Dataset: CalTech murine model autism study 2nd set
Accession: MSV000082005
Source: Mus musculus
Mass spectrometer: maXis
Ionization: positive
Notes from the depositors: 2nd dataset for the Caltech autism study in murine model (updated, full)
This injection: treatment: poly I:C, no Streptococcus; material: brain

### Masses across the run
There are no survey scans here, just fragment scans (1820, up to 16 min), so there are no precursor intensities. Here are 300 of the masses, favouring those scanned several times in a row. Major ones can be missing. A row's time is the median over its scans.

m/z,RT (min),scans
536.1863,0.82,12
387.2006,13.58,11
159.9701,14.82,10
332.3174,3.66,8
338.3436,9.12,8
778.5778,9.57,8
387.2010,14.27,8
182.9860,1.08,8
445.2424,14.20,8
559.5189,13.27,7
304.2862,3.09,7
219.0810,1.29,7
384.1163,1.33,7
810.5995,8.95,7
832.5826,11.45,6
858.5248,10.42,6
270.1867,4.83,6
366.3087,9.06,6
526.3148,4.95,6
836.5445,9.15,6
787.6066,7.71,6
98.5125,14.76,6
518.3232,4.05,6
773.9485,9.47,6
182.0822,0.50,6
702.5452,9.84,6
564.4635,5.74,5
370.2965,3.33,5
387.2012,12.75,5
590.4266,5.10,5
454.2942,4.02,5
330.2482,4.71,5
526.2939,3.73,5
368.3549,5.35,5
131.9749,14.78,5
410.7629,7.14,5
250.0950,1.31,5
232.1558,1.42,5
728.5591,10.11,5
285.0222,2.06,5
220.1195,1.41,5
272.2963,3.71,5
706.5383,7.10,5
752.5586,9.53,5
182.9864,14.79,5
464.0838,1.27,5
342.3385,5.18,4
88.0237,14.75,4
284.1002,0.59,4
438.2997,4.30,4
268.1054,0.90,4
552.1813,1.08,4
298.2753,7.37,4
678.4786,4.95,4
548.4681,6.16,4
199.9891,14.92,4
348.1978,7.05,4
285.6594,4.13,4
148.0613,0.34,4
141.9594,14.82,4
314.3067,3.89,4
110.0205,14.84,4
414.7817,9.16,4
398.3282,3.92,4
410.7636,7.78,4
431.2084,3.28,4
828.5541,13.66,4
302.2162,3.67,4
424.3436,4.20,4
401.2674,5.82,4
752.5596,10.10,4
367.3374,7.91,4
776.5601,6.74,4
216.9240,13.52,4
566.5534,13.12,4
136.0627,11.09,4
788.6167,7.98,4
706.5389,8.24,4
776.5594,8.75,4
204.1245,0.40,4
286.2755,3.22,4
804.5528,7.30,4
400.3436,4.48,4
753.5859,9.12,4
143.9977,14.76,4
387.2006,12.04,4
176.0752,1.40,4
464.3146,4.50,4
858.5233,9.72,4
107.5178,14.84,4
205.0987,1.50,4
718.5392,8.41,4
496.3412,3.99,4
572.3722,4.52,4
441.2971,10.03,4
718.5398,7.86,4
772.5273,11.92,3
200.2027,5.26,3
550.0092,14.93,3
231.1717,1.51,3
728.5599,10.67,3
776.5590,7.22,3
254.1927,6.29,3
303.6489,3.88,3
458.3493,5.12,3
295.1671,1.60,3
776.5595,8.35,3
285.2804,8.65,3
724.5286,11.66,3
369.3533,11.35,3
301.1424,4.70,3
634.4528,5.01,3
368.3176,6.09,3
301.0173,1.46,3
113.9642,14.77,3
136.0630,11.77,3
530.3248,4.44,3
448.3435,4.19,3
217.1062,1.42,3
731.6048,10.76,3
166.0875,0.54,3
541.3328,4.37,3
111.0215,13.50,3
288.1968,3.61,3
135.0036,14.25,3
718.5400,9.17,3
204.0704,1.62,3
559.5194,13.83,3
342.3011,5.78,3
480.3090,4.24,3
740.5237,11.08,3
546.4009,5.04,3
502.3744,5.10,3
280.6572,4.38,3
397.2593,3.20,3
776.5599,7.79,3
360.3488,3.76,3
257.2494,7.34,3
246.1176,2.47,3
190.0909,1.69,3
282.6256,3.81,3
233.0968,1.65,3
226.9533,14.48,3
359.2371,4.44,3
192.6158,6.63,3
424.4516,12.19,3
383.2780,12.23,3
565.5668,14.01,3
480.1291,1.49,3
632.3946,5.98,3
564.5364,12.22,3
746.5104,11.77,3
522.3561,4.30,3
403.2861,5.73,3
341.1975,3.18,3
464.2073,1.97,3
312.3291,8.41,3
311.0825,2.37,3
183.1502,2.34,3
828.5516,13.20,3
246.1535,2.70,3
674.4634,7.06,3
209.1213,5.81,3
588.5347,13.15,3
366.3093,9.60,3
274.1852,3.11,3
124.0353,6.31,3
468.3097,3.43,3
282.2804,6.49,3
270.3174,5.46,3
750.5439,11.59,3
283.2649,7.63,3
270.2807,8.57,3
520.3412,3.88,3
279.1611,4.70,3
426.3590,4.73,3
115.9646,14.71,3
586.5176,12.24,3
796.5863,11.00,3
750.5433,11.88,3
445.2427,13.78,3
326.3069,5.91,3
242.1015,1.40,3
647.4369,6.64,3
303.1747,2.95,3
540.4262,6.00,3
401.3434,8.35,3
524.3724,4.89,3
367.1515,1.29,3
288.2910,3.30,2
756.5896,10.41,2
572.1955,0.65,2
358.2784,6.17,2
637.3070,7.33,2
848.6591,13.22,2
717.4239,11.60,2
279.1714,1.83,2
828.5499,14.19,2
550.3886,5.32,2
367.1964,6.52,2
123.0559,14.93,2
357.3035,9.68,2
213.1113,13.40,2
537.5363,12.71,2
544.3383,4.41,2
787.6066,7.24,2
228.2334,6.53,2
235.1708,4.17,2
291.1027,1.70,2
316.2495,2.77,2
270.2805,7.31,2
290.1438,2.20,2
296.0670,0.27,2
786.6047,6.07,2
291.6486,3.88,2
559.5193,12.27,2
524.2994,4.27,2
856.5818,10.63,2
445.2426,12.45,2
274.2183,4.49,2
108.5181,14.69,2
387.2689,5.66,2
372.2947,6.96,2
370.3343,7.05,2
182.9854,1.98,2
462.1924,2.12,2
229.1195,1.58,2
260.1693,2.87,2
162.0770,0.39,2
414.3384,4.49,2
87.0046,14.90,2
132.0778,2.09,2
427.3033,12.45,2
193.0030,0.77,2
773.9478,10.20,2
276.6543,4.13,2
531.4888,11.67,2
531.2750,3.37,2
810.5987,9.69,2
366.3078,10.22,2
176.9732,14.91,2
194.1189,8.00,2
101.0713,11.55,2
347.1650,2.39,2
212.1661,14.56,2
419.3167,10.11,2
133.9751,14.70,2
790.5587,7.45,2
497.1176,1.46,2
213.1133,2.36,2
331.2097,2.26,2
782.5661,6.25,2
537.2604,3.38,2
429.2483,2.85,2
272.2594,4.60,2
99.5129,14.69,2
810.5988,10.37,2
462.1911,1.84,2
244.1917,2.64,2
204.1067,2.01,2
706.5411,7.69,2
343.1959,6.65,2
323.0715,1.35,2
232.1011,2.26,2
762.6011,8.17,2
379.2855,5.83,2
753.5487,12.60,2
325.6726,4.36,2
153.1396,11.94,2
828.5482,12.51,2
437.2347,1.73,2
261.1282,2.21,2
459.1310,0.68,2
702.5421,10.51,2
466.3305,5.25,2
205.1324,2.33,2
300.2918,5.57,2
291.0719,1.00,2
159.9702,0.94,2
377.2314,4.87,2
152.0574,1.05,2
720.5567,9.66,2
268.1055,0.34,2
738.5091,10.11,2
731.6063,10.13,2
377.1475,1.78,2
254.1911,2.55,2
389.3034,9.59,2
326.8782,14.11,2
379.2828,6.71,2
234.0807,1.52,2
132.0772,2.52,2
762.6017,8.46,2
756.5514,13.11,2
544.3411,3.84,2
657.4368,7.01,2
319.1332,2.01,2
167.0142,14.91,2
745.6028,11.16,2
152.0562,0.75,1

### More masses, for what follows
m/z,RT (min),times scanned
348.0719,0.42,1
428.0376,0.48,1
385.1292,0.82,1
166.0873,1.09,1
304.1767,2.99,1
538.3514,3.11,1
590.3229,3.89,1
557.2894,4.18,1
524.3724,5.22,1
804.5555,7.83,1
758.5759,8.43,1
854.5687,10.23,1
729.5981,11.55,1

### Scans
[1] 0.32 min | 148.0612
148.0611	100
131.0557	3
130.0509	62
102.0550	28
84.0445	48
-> glutamic acid, NC(CCC(=O)O)C(=O)O; C5H9NO4, [M+H]+. No standard was run. Likely class: Carboxylic acids and derivatives.
Possible structures for C5H9NO4 [M+H]+ (probability):
- glutamic acid, NC(CCC(=O)O)C(=O)O (0.92)
- something else (0.08)
Annotated peaks:
- 84.0445 C4H6NO+ loss of CH2O2 + H2O
- 102.0550 C4H8NO2+ loss of CH2O2
- 130.0509 C5H8NO3+ loss of H2O
- 148.0611 precursor

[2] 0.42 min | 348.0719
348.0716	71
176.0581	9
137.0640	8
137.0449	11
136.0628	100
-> [M+H]+ of C10H14N5O7P: adenosine 5'-monophosphate, Nc1ncnc2c1ncn2C1OC(COP(=O)(O)O)C(O)C1O, or an isomer much like it.
Possible structures for C10H14N5O7P [M+H]+ (probability):
- adenosine 5'-monophosphate, Nc1ncnc2c1ncn2C1OC(COP(=O)(O)O)C(O)C1O (0.38)
- 2'-Adenylic acid, Nc1ncnc2c1ncn2C1OC(CO)C(O)C1OP(=O)(O)O (0.06)
- 3'-AMP, Nc1ncnc2c1ncn2C1OC(CO)C(OP(=O)(O)O)C1O (0.05)
- Nc1ncnc2c1ncn2C1(O)OCC(OCP(=O)(O)O)C1O (0.04)
- 7-(5-O-phosphono-ribofuranosyl)-7H-purin-2-amine, N=c1nc2ncn(C3OC(COP(=O)(O)O)C(O)C3O)c2c[nH]1 (0.04)
- something else (0.43)
Annotated peaks:
- 136.0628 C5H6N5+
- 348.0716 precursor

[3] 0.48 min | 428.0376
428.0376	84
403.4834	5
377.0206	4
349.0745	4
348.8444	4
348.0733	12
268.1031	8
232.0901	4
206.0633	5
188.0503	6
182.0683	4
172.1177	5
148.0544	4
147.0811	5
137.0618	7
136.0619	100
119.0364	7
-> Tentatively Adenosine 5'-diphosphate, Nc1ncnc2c1ncn2C1OC(COP(=O)(O)OP(=O)(O)O)C(O)C1O (C10H15N5O10P2, [M+H]+).
Possible structures for C10H15N5O10P2 [M+H]+ (probability):
- Adenosine 5'-diphosphate, Nc1ncnc2c1ncn2C1OC(COP(=O)(O)OP(=O)(O)O)C(O)C1O (0.69)
- Nc1ncnc2c1ncn2C1OC(COP(=O)(O)O)C(O)(P(=O)(O)O)C1O (0.08)
- Nc1ncnc2c1ncn2C1(P(=O)(O)OP(=O)(O)O)OC(CO)C(O)C1O (0.04)
- Adenosine 3',5'-diphosphate, Nc1ncnc2c1ncn2C1OC(COP(=O)(O)O)C(OP(=O)(O)O)C1O (0.04)
- something else (0.15)
Annotated peaks:
- 182.0683 C6H8N5O2+
- 348.0733 C10H15N5O7P+ loss of HPO3
- 428.0376 precursor

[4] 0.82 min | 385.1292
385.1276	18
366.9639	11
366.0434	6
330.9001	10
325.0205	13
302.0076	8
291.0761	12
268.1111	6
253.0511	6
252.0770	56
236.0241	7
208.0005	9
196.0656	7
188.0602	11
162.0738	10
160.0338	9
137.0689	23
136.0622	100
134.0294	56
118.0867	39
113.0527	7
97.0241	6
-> Tentatively S-adenosylhomocysteine, Nc1ncnc2c1ncn2C1OC(CSCCC(N)C(=O)O)C(O)C1O (C14H20N6O5S, [M+H]+).
Possible structures for C14H20N6O5S [M+H]+ (probability):
- S-adenosylhomocysteine, Nc1ncnc2c1ncn2C1OC(CSCCC(N)C(=O)O)C(O)C1O (0.58)
- Nc1ncnc2c1ncn2C1OC(CSCCC(N)OC=O)C(O)C1O (0.04)
- Nc1ncnc2c1ncn2C1OC(C(S)CCC(N)C(=O)O)C(O)C1O (0.04)
- something else (0.34)
Annotated peaks:
- 118.0867 C5H12NO2+
- 188.0602 C5H10N5OS+ loss of C9H11NO4
- 236.0241 C8H6N5O2S+ loss of C6H15NO3
- 252.0770 C6H14N5O4S+ loss of C8H7NO
- 253.0511 C8H9N6O2S+ loss of C6H12O3
- 291.0761 C9H15N4O5S+ loss of C5H6N2
- 385.1276 precursor

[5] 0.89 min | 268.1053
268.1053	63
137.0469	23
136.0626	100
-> Likely Adenosine, Nc1ncnc2c1ncn2C1OC(CO)C(O)C1O (C10H13N5O4, [M+H]+).
Possible structures for C10H13N5O4 [M+H]+ (probability):
- Adenosine, Nc1ncnc2c1ncn2C1OC(CO)C(O)C1O (0.84)
- something else (0.16)
Annotated peaks:
- 136.0626 C5H6N5+ protonated adenine
- 137.0469 C5H5N4O+ loss of C5H9NO3
- 268.1053 precursor

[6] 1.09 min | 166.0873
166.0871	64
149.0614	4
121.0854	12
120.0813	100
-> Phenylalanine, C9H11NO2, [M+H]+, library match (level 2). SMILES NC(Cc1ccccc1)C(=O)O.
Annotated peaks:
- 120.0813 C8H10N+ loss of CH2O2
- 149.0614 C9H9O2+ loss of NH3
- 166.0871 precursor

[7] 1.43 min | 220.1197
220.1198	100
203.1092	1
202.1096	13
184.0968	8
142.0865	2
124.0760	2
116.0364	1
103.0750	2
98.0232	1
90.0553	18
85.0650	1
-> Neutral formula C9H17NO5 ([M+H]+); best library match pantothenic acid, SMILES C(O)C(C)(C)C(O)C(=O)NCCC(=O)O. Stereochemistry is not determined.
Annotated peaks:
- 85.0650 C5H9O+ loss of C4H9NO4
- 90.0553 C3H8NO2+ loss of C6H10O3
- 98.0232 C4H4NO2+
- 103.0750 C5H11O2+ loss of C4H7NO3
- 124.0760 C7H10NO+
- 142.0865 C7H12NO2+ loss of C2H6O3
- 184.0968 C9H14NO3+ loss of 2 H2O
- 202.1096 C9H16NO4+ loss of H2O
- 220.1198 precursor

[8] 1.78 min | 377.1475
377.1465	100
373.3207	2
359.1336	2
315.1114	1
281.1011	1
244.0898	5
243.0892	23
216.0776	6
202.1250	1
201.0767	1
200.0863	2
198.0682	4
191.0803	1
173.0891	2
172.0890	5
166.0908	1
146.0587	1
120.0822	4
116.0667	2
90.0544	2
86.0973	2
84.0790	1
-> [M+H]+ of C17H20N4O6: Riboflavin, Cc1cc2nc3c(=O)[nH]c(=O)nc-3n(CC(O)C(O)C(O)CO)c2cc1C, or an isomer much like it. Likely class: Pteridines and derivatives.
Possible structures for C17H20N4O6 [M+H]+ (probability):
- Riboflavin, Cc1cc2nc3c(=O)[nH]c(=O)nc-3n(CC(O)C(O)C(O)CO)c2cc1C (0.45)
- something else (0.55)
Annotated peaks:
- 86.0973 C5H12N+
- 90.0544 C3H8NO2+
- 120.0822 C8H10N+
- 172.0890 C12H12O+•
- 202.1250 C13H16NO+ loss of C4H5N3O5
- 216.0776 C11H10N3O2+ loss of C6H11NO4
- 243.0892 C12H11N4O2+ loss of C5H10O4
- 377.1465 precursor

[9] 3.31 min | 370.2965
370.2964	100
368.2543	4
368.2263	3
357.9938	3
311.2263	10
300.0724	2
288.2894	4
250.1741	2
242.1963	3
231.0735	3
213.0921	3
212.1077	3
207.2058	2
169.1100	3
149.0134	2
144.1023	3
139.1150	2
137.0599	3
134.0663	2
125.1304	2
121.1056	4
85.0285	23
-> acylcarnitine; CAR 14:1; C21H39NO4; [M+H]+.
Annotated peaks:
- 85.0285 C4H5O2+
- 137.0599 C8H9O2+
- 144.1023 C7H14NO2+
- 288.2894 C17H38NO2+ loss of C4H2O2
- 370.2964 precursor

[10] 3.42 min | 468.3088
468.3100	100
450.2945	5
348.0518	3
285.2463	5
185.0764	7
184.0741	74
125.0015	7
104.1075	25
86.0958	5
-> [M+H]+ of LPC 14:0, C22H46NO7P (rule-based lipid annotation).
Annotated peaks:
- 86.0958 C5H12N+
- 104.1075 C5H14NO+
- 125.0015 C2H6O4P+
- 184.0741 C5H15NO4P+
- 468.3100 precursor

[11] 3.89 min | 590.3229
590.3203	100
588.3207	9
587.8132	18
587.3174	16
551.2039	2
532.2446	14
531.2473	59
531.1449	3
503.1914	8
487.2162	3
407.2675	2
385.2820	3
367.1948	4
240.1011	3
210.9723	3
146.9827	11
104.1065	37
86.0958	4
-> Probably LPC 22:6, C30H50NO7P, as [M+Na]+.
Annotated peaks:
- 86.0958 C5H12N+
- 104.1065 C5H14NO+
- 146.9827 C2H5NaO4P+
- 531.2473 C27H41NaO7P+ loss of C3H9N
- 532.2446 C26H40NNaO7P+ loss of C4H10
- 590.3203 precursor

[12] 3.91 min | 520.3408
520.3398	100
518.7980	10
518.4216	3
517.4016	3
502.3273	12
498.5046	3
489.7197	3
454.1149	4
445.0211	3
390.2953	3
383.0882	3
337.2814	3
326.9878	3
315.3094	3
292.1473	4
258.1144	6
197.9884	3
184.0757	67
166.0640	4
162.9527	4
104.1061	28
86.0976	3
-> lysophosphatidylcholine; LPC 18:2; C26H50NO7P; [M+H]+. The chain is known only by its carbons and double bonds.
Annotated peaks:
- 86.0976 C5H12N+
- 166.0640 C5H13NO3P+
- 184.0757 C12H10NO+
- 258.1144 C15H16NO3+
- 520.3398 precursor

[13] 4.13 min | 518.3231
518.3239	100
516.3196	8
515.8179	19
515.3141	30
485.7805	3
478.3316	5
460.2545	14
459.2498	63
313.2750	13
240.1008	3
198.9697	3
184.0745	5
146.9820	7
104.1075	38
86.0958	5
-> Probably LPC 16:0, C24H50NO7P, as [M+Na]+.
Annotated peaks:
- 86.0958 C5H12N+
- 104.1075 C5H14NO+
- 146.9820 C2H5NaO4P+
- 313.2750 C19H37O3+
- 459.2498 C21H41NaO7P+ loss of C3H9N
- 518.3239 precursor

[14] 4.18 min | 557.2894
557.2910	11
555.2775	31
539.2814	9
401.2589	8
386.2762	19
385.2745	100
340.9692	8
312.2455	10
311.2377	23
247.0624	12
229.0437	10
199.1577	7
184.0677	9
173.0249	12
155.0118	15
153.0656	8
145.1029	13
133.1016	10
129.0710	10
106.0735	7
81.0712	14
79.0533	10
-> A weak lead: LPG 22:6, C28H45O9P, [M+H]+.
Annotated peaks:
- 81.0712 C6H9+
- 129.0710 C10H9+
- 133.1016 C10H13+
- 145.1029 C11H13+
- 155.0118 C3H8O5P+
- 247.0624 C13H11O5+
- 312.2455 C22H32O+•
- 539.2814 C28H44O8P+ loss of H2O
- 557.2910 precursor

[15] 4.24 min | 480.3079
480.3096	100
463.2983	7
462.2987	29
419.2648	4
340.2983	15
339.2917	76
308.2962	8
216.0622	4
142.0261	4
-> Fragments are those of a lysophosphatidylethanolamine. Mass fits LPE 18:1, C23H46NO7P, as [M+H]+. The chain is known only by its carbons and double bonds.
Annotated peaks:
- 142.0261 C2H9NO4P+
- 308.2962 C20H38NO+ loss of C3H9O6P
- 339.2917 C21H39O3+ loss of C2H8NO4P
- 462.2987 C23H45NO6P+ loss of H2O
- 480.3096 precursor

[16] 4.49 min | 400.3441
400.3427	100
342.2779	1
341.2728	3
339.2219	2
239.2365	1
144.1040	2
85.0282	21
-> acylcarnitine; CAR 16:0; C23H45NO4; [M+H]+. Branching and the place of the chain on the backbone are not determined.
Annotated peaks:
- 85.0282 C4H5O2+
- 239.2365 C16H31O+ loss of C7H15NO3
- 400.3427 precursor

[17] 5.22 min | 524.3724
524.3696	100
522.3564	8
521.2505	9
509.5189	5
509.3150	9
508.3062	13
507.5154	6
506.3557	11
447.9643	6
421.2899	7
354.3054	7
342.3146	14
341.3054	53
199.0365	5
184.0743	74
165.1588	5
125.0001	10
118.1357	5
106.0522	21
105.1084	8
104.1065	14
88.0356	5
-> Fragments are those of a lysophosphatidylcholine. Mass fits LPC 18:0, C26H54NO7P, as [M+H]+.
Annotated peaks:
- 104.1065 C5H14NO+
- 125.0001 C2H6O4P+
- 184.0743 C5H15NO4P+
- 199.0365 C5H12O6P+
- 341.3054 C21H41O3+ loss of C5H14NO4P
- 421.2899 C25H42O3P+
- 524.3696 precursor

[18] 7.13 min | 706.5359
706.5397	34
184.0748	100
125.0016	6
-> [M+H]+ of PC 30:0, C38H76NO8P (rule-based lipid annotation). Only the total of carbons and double bonds is known.
Annotated peaks:
- 184.0748 C5H15NO4P+
- 706.5397 precursor

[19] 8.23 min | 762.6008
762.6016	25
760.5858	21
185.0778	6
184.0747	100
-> [M+H]+ of PC 34:0, C42H84NO8P.
Annotated peaks:
- 184.0747 C5H15NO4P+
- 762.6016 precursor

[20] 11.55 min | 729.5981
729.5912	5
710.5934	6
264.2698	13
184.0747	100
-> [M+H]+ of SM 36:2;O2, C41H81N2O6P.
Annotated peaks:
- 184.0747 C5H15NO4P+
- 264.2698 C18H34N+
- 729.5912 precursor

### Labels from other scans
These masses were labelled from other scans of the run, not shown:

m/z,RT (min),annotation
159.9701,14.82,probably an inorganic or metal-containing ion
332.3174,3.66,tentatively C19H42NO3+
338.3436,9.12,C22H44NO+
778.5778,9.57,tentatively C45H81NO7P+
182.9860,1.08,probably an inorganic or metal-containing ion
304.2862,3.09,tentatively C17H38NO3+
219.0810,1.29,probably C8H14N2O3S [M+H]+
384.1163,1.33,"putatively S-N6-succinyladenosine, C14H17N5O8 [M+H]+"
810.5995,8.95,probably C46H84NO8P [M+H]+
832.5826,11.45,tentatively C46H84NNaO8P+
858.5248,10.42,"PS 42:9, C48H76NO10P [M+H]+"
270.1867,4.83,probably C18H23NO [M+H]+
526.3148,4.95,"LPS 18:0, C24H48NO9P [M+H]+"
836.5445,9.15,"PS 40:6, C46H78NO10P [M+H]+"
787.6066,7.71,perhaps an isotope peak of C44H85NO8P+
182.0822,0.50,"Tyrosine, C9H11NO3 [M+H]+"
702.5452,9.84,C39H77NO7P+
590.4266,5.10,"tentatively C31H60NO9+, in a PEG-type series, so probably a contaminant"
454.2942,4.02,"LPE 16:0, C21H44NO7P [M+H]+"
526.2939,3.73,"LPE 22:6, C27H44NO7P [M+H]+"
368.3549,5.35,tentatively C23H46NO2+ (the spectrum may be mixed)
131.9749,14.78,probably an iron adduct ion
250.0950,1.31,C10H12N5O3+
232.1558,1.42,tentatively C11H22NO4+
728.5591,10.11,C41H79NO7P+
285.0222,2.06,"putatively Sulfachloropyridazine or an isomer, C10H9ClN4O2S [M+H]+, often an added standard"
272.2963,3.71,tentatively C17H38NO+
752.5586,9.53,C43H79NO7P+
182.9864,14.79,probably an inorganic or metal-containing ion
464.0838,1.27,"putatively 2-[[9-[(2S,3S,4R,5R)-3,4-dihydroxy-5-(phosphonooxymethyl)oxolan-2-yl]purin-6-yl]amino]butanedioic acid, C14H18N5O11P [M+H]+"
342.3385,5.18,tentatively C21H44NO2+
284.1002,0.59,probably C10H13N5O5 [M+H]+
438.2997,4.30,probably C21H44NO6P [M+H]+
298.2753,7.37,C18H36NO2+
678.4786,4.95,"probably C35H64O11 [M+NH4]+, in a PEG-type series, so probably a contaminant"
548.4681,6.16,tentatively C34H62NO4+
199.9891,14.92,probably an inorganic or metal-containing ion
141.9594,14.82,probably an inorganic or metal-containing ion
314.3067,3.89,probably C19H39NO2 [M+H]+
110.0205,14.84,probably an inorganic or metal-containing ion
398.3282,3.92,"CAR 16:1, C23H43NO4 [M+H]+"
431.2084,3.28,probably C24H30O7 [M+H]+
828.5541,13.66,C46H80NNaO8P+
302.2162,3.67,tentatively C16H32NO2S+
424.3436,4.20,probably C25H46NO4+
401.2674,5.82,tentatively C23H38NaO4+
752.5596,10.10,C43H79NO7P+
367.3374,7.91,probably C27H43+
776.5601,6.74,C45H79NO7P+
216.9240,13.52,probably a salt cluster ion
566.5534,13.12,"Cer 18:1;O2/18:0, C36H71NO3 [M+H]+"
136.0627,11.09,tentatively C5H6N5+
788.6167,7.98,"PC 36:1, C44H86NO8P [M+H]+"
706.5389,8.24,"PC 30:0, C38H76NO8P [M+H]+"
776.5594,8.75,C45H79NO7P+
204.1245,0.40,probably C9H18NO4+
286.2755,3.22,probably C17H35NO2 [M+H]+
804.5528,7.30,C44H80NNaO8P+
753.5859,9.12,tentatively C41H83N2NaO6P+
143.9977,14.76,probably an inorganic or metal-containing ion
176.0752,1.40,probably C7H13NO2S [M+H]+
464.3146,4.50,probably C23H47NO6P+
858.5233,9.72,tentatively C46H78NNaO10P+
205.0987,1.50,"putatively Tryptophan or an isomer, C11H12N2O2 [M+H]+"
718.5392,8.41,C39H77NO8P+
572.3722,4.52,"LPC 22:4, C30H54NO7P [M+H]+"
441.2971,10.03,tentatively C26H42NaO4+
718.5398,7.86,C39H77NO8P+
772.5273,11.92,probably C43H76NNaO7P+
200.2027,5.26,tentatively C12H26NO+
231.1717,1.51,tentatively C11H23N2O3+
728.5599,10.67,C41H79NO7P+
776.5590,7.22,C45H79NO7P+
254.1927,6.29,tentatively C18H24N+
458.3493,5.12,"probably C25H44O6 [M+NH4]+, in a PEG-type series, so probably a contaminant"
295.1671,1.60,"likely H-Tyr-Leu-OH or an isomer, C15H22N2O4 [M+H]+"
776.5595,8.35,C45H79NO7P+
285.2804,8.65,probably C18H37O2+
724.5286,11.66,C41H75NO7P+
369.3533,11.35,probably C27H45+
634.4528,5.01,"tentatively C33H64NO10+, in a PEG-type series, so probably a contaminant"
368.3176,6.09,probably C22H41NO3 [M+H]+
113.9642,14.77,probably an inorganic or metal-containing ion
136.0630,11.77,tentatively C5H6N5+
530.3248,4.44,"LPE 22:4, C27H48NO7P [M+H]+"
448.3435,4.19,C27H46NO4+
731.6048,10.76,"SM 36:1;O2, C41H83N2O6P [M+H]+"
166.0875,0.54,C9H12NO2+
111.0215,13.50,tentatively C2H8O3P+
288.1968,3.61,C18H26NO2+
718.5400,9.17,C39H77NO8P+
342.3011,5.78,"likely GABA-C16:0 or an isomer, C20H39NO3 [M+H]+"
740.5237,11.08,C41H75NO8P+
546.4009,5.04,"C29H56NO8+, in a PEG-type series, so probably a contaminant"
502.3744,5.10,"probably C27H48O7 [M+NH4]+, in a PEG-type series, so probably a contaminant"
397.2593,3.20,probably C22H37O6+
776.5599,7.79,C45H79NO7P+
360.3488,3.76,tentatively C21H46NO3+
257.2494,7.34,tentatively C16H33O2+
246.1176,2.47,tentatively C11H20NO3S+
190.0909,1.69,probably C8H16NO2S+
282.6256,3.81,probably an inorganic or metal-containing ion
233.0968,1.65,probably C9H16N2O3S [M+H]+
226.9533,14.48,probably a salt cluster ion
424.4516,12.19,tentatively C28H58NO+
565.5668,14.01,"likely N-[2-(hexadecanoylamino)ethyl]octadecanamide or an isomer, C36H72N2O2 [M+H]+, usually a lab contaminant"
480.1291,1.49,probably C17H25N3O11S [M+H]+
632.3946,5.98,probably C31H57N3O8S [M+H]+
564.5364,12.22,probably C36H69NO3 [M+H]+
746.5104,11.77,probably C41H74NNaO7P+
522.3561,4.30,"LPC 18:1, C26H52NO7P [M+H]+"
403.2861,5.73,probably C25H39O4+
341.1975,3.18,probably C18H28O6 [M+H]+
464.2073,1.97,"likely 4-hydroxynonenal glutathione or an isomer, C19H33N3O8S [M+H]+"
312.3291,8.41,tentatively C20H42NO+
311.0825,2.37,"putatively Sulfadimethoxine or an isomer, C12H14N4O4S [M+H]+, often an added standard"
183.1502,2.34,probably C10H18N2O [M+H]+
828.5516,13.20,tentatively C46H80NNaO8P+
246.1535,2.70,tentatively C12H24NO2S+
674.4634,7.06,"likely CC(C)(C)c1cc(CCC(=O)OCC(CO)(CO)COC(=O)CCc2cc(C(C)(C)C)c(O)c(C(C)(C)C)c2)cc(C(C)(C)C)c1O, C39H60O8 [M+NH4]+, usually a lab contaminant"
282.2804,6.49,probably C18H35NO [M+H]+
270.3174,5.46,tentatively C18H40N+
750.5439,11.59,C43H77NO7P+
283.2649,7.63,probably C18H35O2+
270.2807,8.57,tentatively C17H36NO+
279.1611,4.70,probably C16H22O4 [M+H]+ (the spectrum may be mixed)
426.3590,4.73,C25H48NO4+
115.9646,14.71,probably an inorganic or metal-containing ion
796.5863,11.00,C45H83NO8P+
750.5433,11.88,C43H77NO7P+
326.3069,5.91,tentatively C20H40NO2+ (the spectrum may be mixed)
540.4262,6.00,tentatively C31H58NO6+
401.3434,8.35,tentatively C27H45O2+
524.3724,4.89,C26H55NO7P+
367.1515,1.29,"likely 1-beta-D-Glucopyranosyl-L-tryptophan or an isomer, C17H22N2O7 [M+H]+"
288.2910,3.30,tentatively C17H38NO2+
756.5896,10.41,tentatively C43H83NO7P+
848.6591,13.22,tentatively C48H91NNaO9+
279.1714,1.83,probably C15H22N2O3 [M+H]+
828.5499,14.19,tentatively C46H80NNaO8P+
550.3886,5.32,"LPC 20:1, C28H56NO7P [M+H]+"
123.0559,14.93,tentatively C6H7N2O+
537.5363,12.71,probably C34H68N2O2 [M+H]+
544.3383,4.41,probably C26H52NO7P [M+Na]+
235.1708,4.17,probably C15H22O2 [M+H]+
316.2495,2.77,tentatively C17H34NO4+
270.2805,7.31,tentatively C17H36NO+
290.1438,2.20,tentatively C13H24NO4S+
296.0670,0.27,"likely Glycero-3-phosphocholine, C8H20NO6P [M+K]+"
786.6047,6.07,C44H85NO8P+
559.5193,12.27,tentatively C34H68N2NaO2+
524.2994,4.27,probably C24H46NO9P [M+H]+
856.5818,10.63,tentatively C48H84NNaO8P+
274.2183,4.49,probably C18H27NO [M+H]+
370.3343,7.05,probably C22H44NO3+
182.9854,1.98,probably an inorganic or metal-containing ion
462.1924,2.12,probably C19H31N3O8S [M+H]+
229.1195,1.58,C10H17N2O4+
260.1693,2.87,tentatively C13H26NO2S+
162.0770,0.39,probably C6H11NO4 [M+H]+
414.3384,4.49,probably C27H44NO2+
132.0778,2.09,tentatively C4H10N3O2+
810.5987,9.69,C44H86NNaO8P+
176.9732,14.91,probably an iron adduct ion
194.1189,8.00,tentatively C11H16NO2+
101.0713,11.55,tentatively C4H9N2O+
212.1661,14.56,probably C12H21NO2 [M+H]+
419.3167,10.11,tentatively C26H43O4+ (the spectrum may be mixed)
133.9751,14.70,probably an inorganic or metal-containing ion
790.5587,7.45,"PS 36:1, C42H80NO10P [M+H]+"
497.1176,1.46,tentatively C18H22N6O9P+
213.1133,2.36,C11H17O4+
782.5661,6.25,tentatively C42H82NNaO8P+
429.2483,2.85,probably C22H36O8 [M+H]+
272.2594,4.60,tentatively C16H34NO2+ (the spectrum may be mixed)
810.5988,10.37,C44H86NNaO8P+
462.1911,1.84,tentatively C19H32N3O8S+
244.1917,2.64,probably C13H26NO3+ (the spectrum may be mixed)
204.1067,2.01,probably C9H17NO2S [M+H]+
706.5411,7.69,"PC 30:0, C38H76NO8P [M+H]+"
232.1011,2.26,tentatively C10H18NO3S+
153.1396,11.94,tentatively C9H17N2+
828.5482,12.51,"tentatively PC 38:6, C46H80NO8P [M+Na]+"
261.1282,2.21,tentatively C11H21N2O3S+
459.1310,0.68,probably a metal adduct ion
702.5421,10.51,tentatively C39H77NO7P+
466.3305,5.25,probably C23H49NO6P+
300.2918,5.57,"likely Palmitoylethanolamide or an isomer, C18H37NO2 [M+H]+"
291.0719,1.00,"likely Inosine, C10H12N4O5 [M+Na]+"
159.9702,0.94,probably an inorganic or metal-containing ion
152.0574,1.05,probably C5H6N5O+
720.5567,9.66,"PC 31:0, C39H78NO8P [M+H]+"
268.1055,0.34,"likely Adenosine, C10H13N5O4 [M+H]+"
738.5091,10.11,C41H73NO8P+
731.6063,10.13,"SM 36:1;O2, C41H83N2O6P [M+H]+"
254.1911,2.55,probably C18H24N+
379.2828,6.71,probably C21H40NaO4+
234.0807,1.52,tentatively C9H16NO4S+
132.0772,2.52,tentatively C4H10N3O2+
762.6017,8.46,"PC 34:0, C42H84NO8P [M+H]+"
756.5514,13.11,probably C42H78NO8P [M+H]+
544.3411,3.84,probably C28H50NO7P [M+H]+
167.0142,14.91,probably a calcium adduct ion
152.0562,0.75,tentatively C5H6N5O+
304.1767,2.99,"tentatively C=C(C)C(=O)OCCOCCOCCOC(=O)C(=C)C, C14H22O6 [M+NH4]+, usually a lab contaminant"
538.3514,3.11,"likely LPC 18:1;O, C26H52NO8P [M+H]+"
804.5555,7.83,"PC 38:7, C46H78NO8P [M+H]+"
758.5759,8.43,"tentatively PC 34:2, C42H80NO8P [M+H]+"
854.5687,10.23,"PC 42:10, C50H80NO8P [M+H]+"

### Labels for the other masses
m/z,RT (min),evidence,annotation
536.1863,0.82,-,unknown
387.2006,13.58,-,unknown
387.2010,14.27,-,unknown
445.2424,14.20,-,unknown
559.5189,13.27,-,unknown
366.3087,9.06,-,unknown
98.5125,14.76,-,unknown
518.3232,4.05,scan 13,"likely LPC 16:0, C24H50NO7P [M+Na]+"
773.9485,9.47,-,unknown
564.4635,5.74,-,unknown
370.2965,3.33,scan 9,"CAR 14:1, C21H39NO4 [M+H]+"
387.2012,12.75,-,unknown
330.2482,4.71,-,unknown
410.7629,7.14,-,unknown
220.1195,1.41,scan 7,"putatively pantothenic acid, C9H17NO5 [M+H]+"
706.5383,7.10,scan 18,"PC 30:0, C38H76NO8P [M+H]+"
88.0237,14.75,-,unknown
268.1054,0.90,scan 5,"likely Adenosine, C10H13N5O4 [M+H]+"
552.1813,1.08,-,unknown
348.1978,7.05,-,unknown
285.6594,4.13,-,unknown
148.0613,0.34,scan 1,"glutamic acid, C5H9NO4 [M+H]+"
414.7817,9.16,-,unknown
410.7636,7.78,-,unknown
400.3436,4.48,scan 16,"CAR 16:0, C23H45NO4 [M+H]+"
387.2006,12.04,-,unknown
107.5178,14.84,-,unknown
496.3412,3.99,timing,probably [M+H]+ of the molecule that gives 518.3232 (likely LPC 16:0)
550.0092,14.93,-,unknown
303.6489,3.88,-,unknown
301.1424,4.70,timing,probably [M+Na]+ of the molecule that gives 279.1611 (C16H22O4)
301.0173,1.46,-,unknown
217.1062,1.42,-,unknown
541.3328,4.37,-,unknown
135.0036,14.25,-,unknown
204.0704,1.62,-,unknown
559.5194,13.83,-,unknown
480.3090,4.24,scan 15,"LPE 18:1, C23H46NO7P [M+H]+"
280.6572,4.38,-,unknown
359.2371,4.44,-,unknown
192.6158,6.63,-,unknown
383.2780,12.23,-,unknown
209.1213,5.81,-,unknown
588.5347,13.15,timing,probably [M+Na]+ of the molecule that gives 566.5534 (Cer 18:1;O2/18:0)
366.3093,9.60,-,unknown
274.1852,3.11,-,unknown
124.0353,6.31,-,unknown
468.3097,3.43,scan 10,"LPC 14:0, C22H46NO7P [M+H]+"
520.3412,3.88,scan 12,"LPC 18:2, C26H50NO7P [M+H]+"
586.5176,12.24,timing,probably [M+Na]+ of the molecule that gives 564.5364 (C36H69NO3)
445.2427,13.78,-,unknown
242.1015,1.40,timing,probably [M+Na]+ of the molecule that gives 220.1195 (putatively pantothenic acid)
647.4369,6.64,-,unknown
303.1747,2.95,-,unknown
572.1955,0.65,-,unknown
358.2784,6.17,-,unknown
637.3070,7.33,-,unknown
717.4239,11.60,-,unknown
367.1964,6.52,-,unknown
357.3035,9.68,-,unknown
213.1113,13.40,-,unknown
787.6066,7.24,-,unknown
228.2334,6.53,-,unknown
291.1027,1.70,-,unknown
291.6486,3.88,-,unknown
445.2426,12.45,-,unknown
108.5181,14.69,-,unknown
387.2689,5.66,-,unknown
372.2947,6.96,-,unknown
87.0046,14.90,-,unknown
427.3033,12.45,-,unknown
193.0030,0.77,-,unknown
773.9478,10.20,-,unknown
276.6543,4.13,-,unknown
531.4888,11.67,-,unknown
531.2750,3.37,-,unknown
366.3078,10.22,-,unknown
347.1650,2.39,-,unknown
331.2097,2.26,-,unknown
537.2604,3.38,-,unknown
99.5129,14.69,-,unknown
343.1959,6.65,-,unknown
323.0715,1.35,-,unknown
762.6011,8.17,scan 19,"PC 34:0, C42H84NO8P [M+H]+"
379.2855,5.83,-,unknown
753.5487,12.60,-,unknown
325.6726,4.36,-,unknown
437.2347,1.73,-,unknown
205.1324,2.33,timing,probably [M+Na]+ of the molecule that gives 183.1502 (C10H18N2O)
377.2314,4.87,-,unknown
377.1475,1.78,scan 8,"Riboflavin or an isomer, C17H20N4O6 [M+H]+"
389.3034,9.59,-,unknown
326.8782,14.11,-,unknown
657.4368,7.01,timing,"probably [M+H]+ of the molecule that gives 674.4634 (C39H60O8), usually a lab contaminant"
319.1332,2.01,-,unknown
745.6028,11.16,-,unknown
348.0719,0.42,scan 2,"adenosine 5'-monophosphate or an isomer, C10H14N5O7P [M+H]+"
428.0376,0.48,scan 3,"tentatively Adenosine 5'-diphosphate, C10H15N5O10P2 [M+H]+"
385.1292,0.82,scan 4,"tentatively S-adenosylhomocysteine, C14H20N6O5S [M+H]+"
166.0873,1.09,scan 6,"putatively Phenylalanine, C9H11NO2 [M+H]+"
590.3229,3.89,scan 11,"likely LPC 22:6, C30H50NO7P [M+Na]+"
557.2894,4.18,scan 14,"tentatively LPG 22:6, C28H45O9P [M+H]+"
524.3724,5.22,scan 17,"LPC 18:0, C26H54NO7P [M+H]+"
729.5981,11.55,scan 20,"SM 36:2;O2, C41H81N2O6P [M+H]+"

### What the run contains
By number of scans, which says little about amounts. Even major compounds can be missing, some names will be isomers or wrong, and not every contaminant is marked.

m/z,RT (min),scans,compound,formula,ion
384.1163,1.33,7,putatively S-N6-succinyladenosine,C14H17N5O8,[M+H]+
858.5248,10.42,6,PS 42:9,C48H76NO10P,[M+H]+
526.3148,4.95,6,LPS 18:0,C24H48NO9P,[M+H]+
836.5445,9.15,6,PS 40:6,C46H78NO10P,[M+H]+
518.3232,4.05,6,likely LPC 16:0,C24H50NO7P,[M+Na]+
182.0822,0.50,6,Tyrosine,C9H11NO3,[M+H]+
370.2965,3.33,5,CAR 14:1,C21H39NO4,[M+H]+
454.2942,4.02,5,LPE 16:0,C21H44NO7P,[M+H]+
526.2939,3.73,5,LPE 22:6,C27H44NO7P,[M+H]+
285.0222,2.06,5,"putatively Sulfachloropyridazine or an isomer, often an added standard",C10H9ClN4O2S,[M+H]+
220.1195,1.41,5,putatively pantothenic acid,C9H17NO5,[M+H]+
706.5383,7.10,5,PC 30:0,C38H76NO8P,[M+H]+
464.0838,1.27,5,"putatively 2-[[9-[(2S,3S,4R,5R)-3,4-dihydroxy-5-(phosphonooxymethyl)oxolan-2-yl]purin-6-yl]amino]butanedioic acid",C14H18N5O11P,[M+H]+
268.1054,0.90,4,likely Adenosine,C10H13N5O4,[M+H]+
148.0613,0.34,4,glutamic acid,C5H9NO4,[M+H]+
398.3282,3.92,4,CAR 16:1,C23H43NO4,[M+H]+
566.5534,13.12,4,Cer 18:1;O2/18:0,C36H71NO3,[M+H]+
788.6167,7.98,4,PC 36:1,C44H86NO8P,[M+H]+
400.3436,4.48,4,CAR 16:0,C23H45NO4,[M+H]+
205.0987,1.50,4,putatively Tryptophan or an isomer,C11H12N2O2,[M+H]+
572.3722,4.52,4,LPC 22:4,C30H54NO7P,[M+H]+
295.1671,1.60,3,likely H-Tyr-Leu-OH or an isomer,C15H22N2O4,[M+H]+
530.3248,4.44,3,LPE 22:4,C27H48NO7P,[M+H]+
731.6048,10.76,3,SM 36:1;O2,C41H83N2O6P,[M+H]+
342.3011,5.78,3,likely GABA-C16:0 or an isomer,C20H39NO3,[M+H]+
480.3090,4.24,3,LPE 18:1,C23H46NO7P,[M+H]+
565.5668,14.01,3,"likely N-[2-(hexadecanoylamino)ethyl]octadecanamide or an isomer, usually a lab contaminant",C36H72N2O2,[M+H]+
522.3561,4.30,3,LPC 18:1,C26H52NO7P,[M+H]+
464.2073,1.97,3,likely 4-hydroxynonenal glutathione or an isomer,C19H33N3O8S,[M+H]+
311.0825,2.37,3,"putatively Sulfadimethoxine or an isomer, often an added standard",C12H14N4O4S,[M+H]+
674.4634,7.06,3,"likely CC(C)(C)c1cc(CCC(=O)OCC(CO)(CO)COC(=O)CCc2cc(C(C)(C)C)c(O)c(C(C)(C)C)c2)cc(C(C)(C)C)c1O, usually a lab contaminant",C39H60O8,[M+NH4]+
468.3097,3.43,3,LPC 14:0,C22H46NO7P,[M+H]+
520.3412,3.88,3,LPC 18:2,C26H50NO7P,[M+H]+
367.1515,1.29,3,likely 1-beta-D-Glucopyranosyl-L-tryptophan or an isomer,C17H22N2O7,[M+H]+
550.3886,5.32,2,LPC 20:1,C28H56NO7P,[M+H]+
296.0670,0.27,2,likely Glycero-3-phosphocholine,C8H20NO6P,[M+K]+
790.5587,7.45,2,PS 36:1,C42H80NO10P,[M+H]+
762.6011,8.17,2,PC 34:0,C42H84NO8P,[M+H]+
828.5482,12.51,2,tentatively PC 38:6,C46H80NO8P,[M+Na]+
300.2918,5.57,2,likely Palmitoylethanolamide or an isomer,C18H37NO2,[M+H]+
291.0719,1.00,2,likely Inosine,C10H12N4O5,[M+Na]+
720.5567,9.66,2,PC 31:0,C39H78NO8P,[M+H]+
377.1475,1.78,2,Riboflavin or an isomer,C17H20N4O6,[M+H]+
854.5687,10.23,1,PC 42:10,C50H80NO8P,[M+H]+
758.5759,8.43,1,tentatively PC 34:2,C42H80NO8P,[M+H]+
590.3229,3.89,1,likely LPC 22:6,C30H50NO7P,[M+Na]+
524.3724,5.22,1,LPC 18:0,C26H54NO7P,[M+H]+
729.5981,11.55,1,SM 36:2;O2,C41H81N2O6P,[M+H]+
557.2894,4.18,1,tentatively LPG 22:6,C28H45O9P,[M+H]+
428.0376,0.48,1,tentatively Adenosine 5'-diphosphate,C10H15N5O10P2,[M+H]+
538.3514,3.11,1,likely LPC 18:1;O,C26H52NO8P,[M+H]+
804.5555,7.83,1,PC 38:7,C46H78NO8P,[M+H]+
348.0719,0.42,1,adenosine 5'-monophosphate or an isomer,C10H14N5O7P,[M+H]+
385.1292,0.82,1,tentatively S-adenosylhomocysteine,C14H20N6O5S,[M+H]+
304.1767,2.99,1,"tentatively C=C(C)C(=O)OCCOCCOCCOC(=O)C(=C)C, usually a lab contaminant",C14H22O6,[M+NH4]+
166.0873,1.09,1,putatively Phenylalanine,C9H11NO2,[M+H]+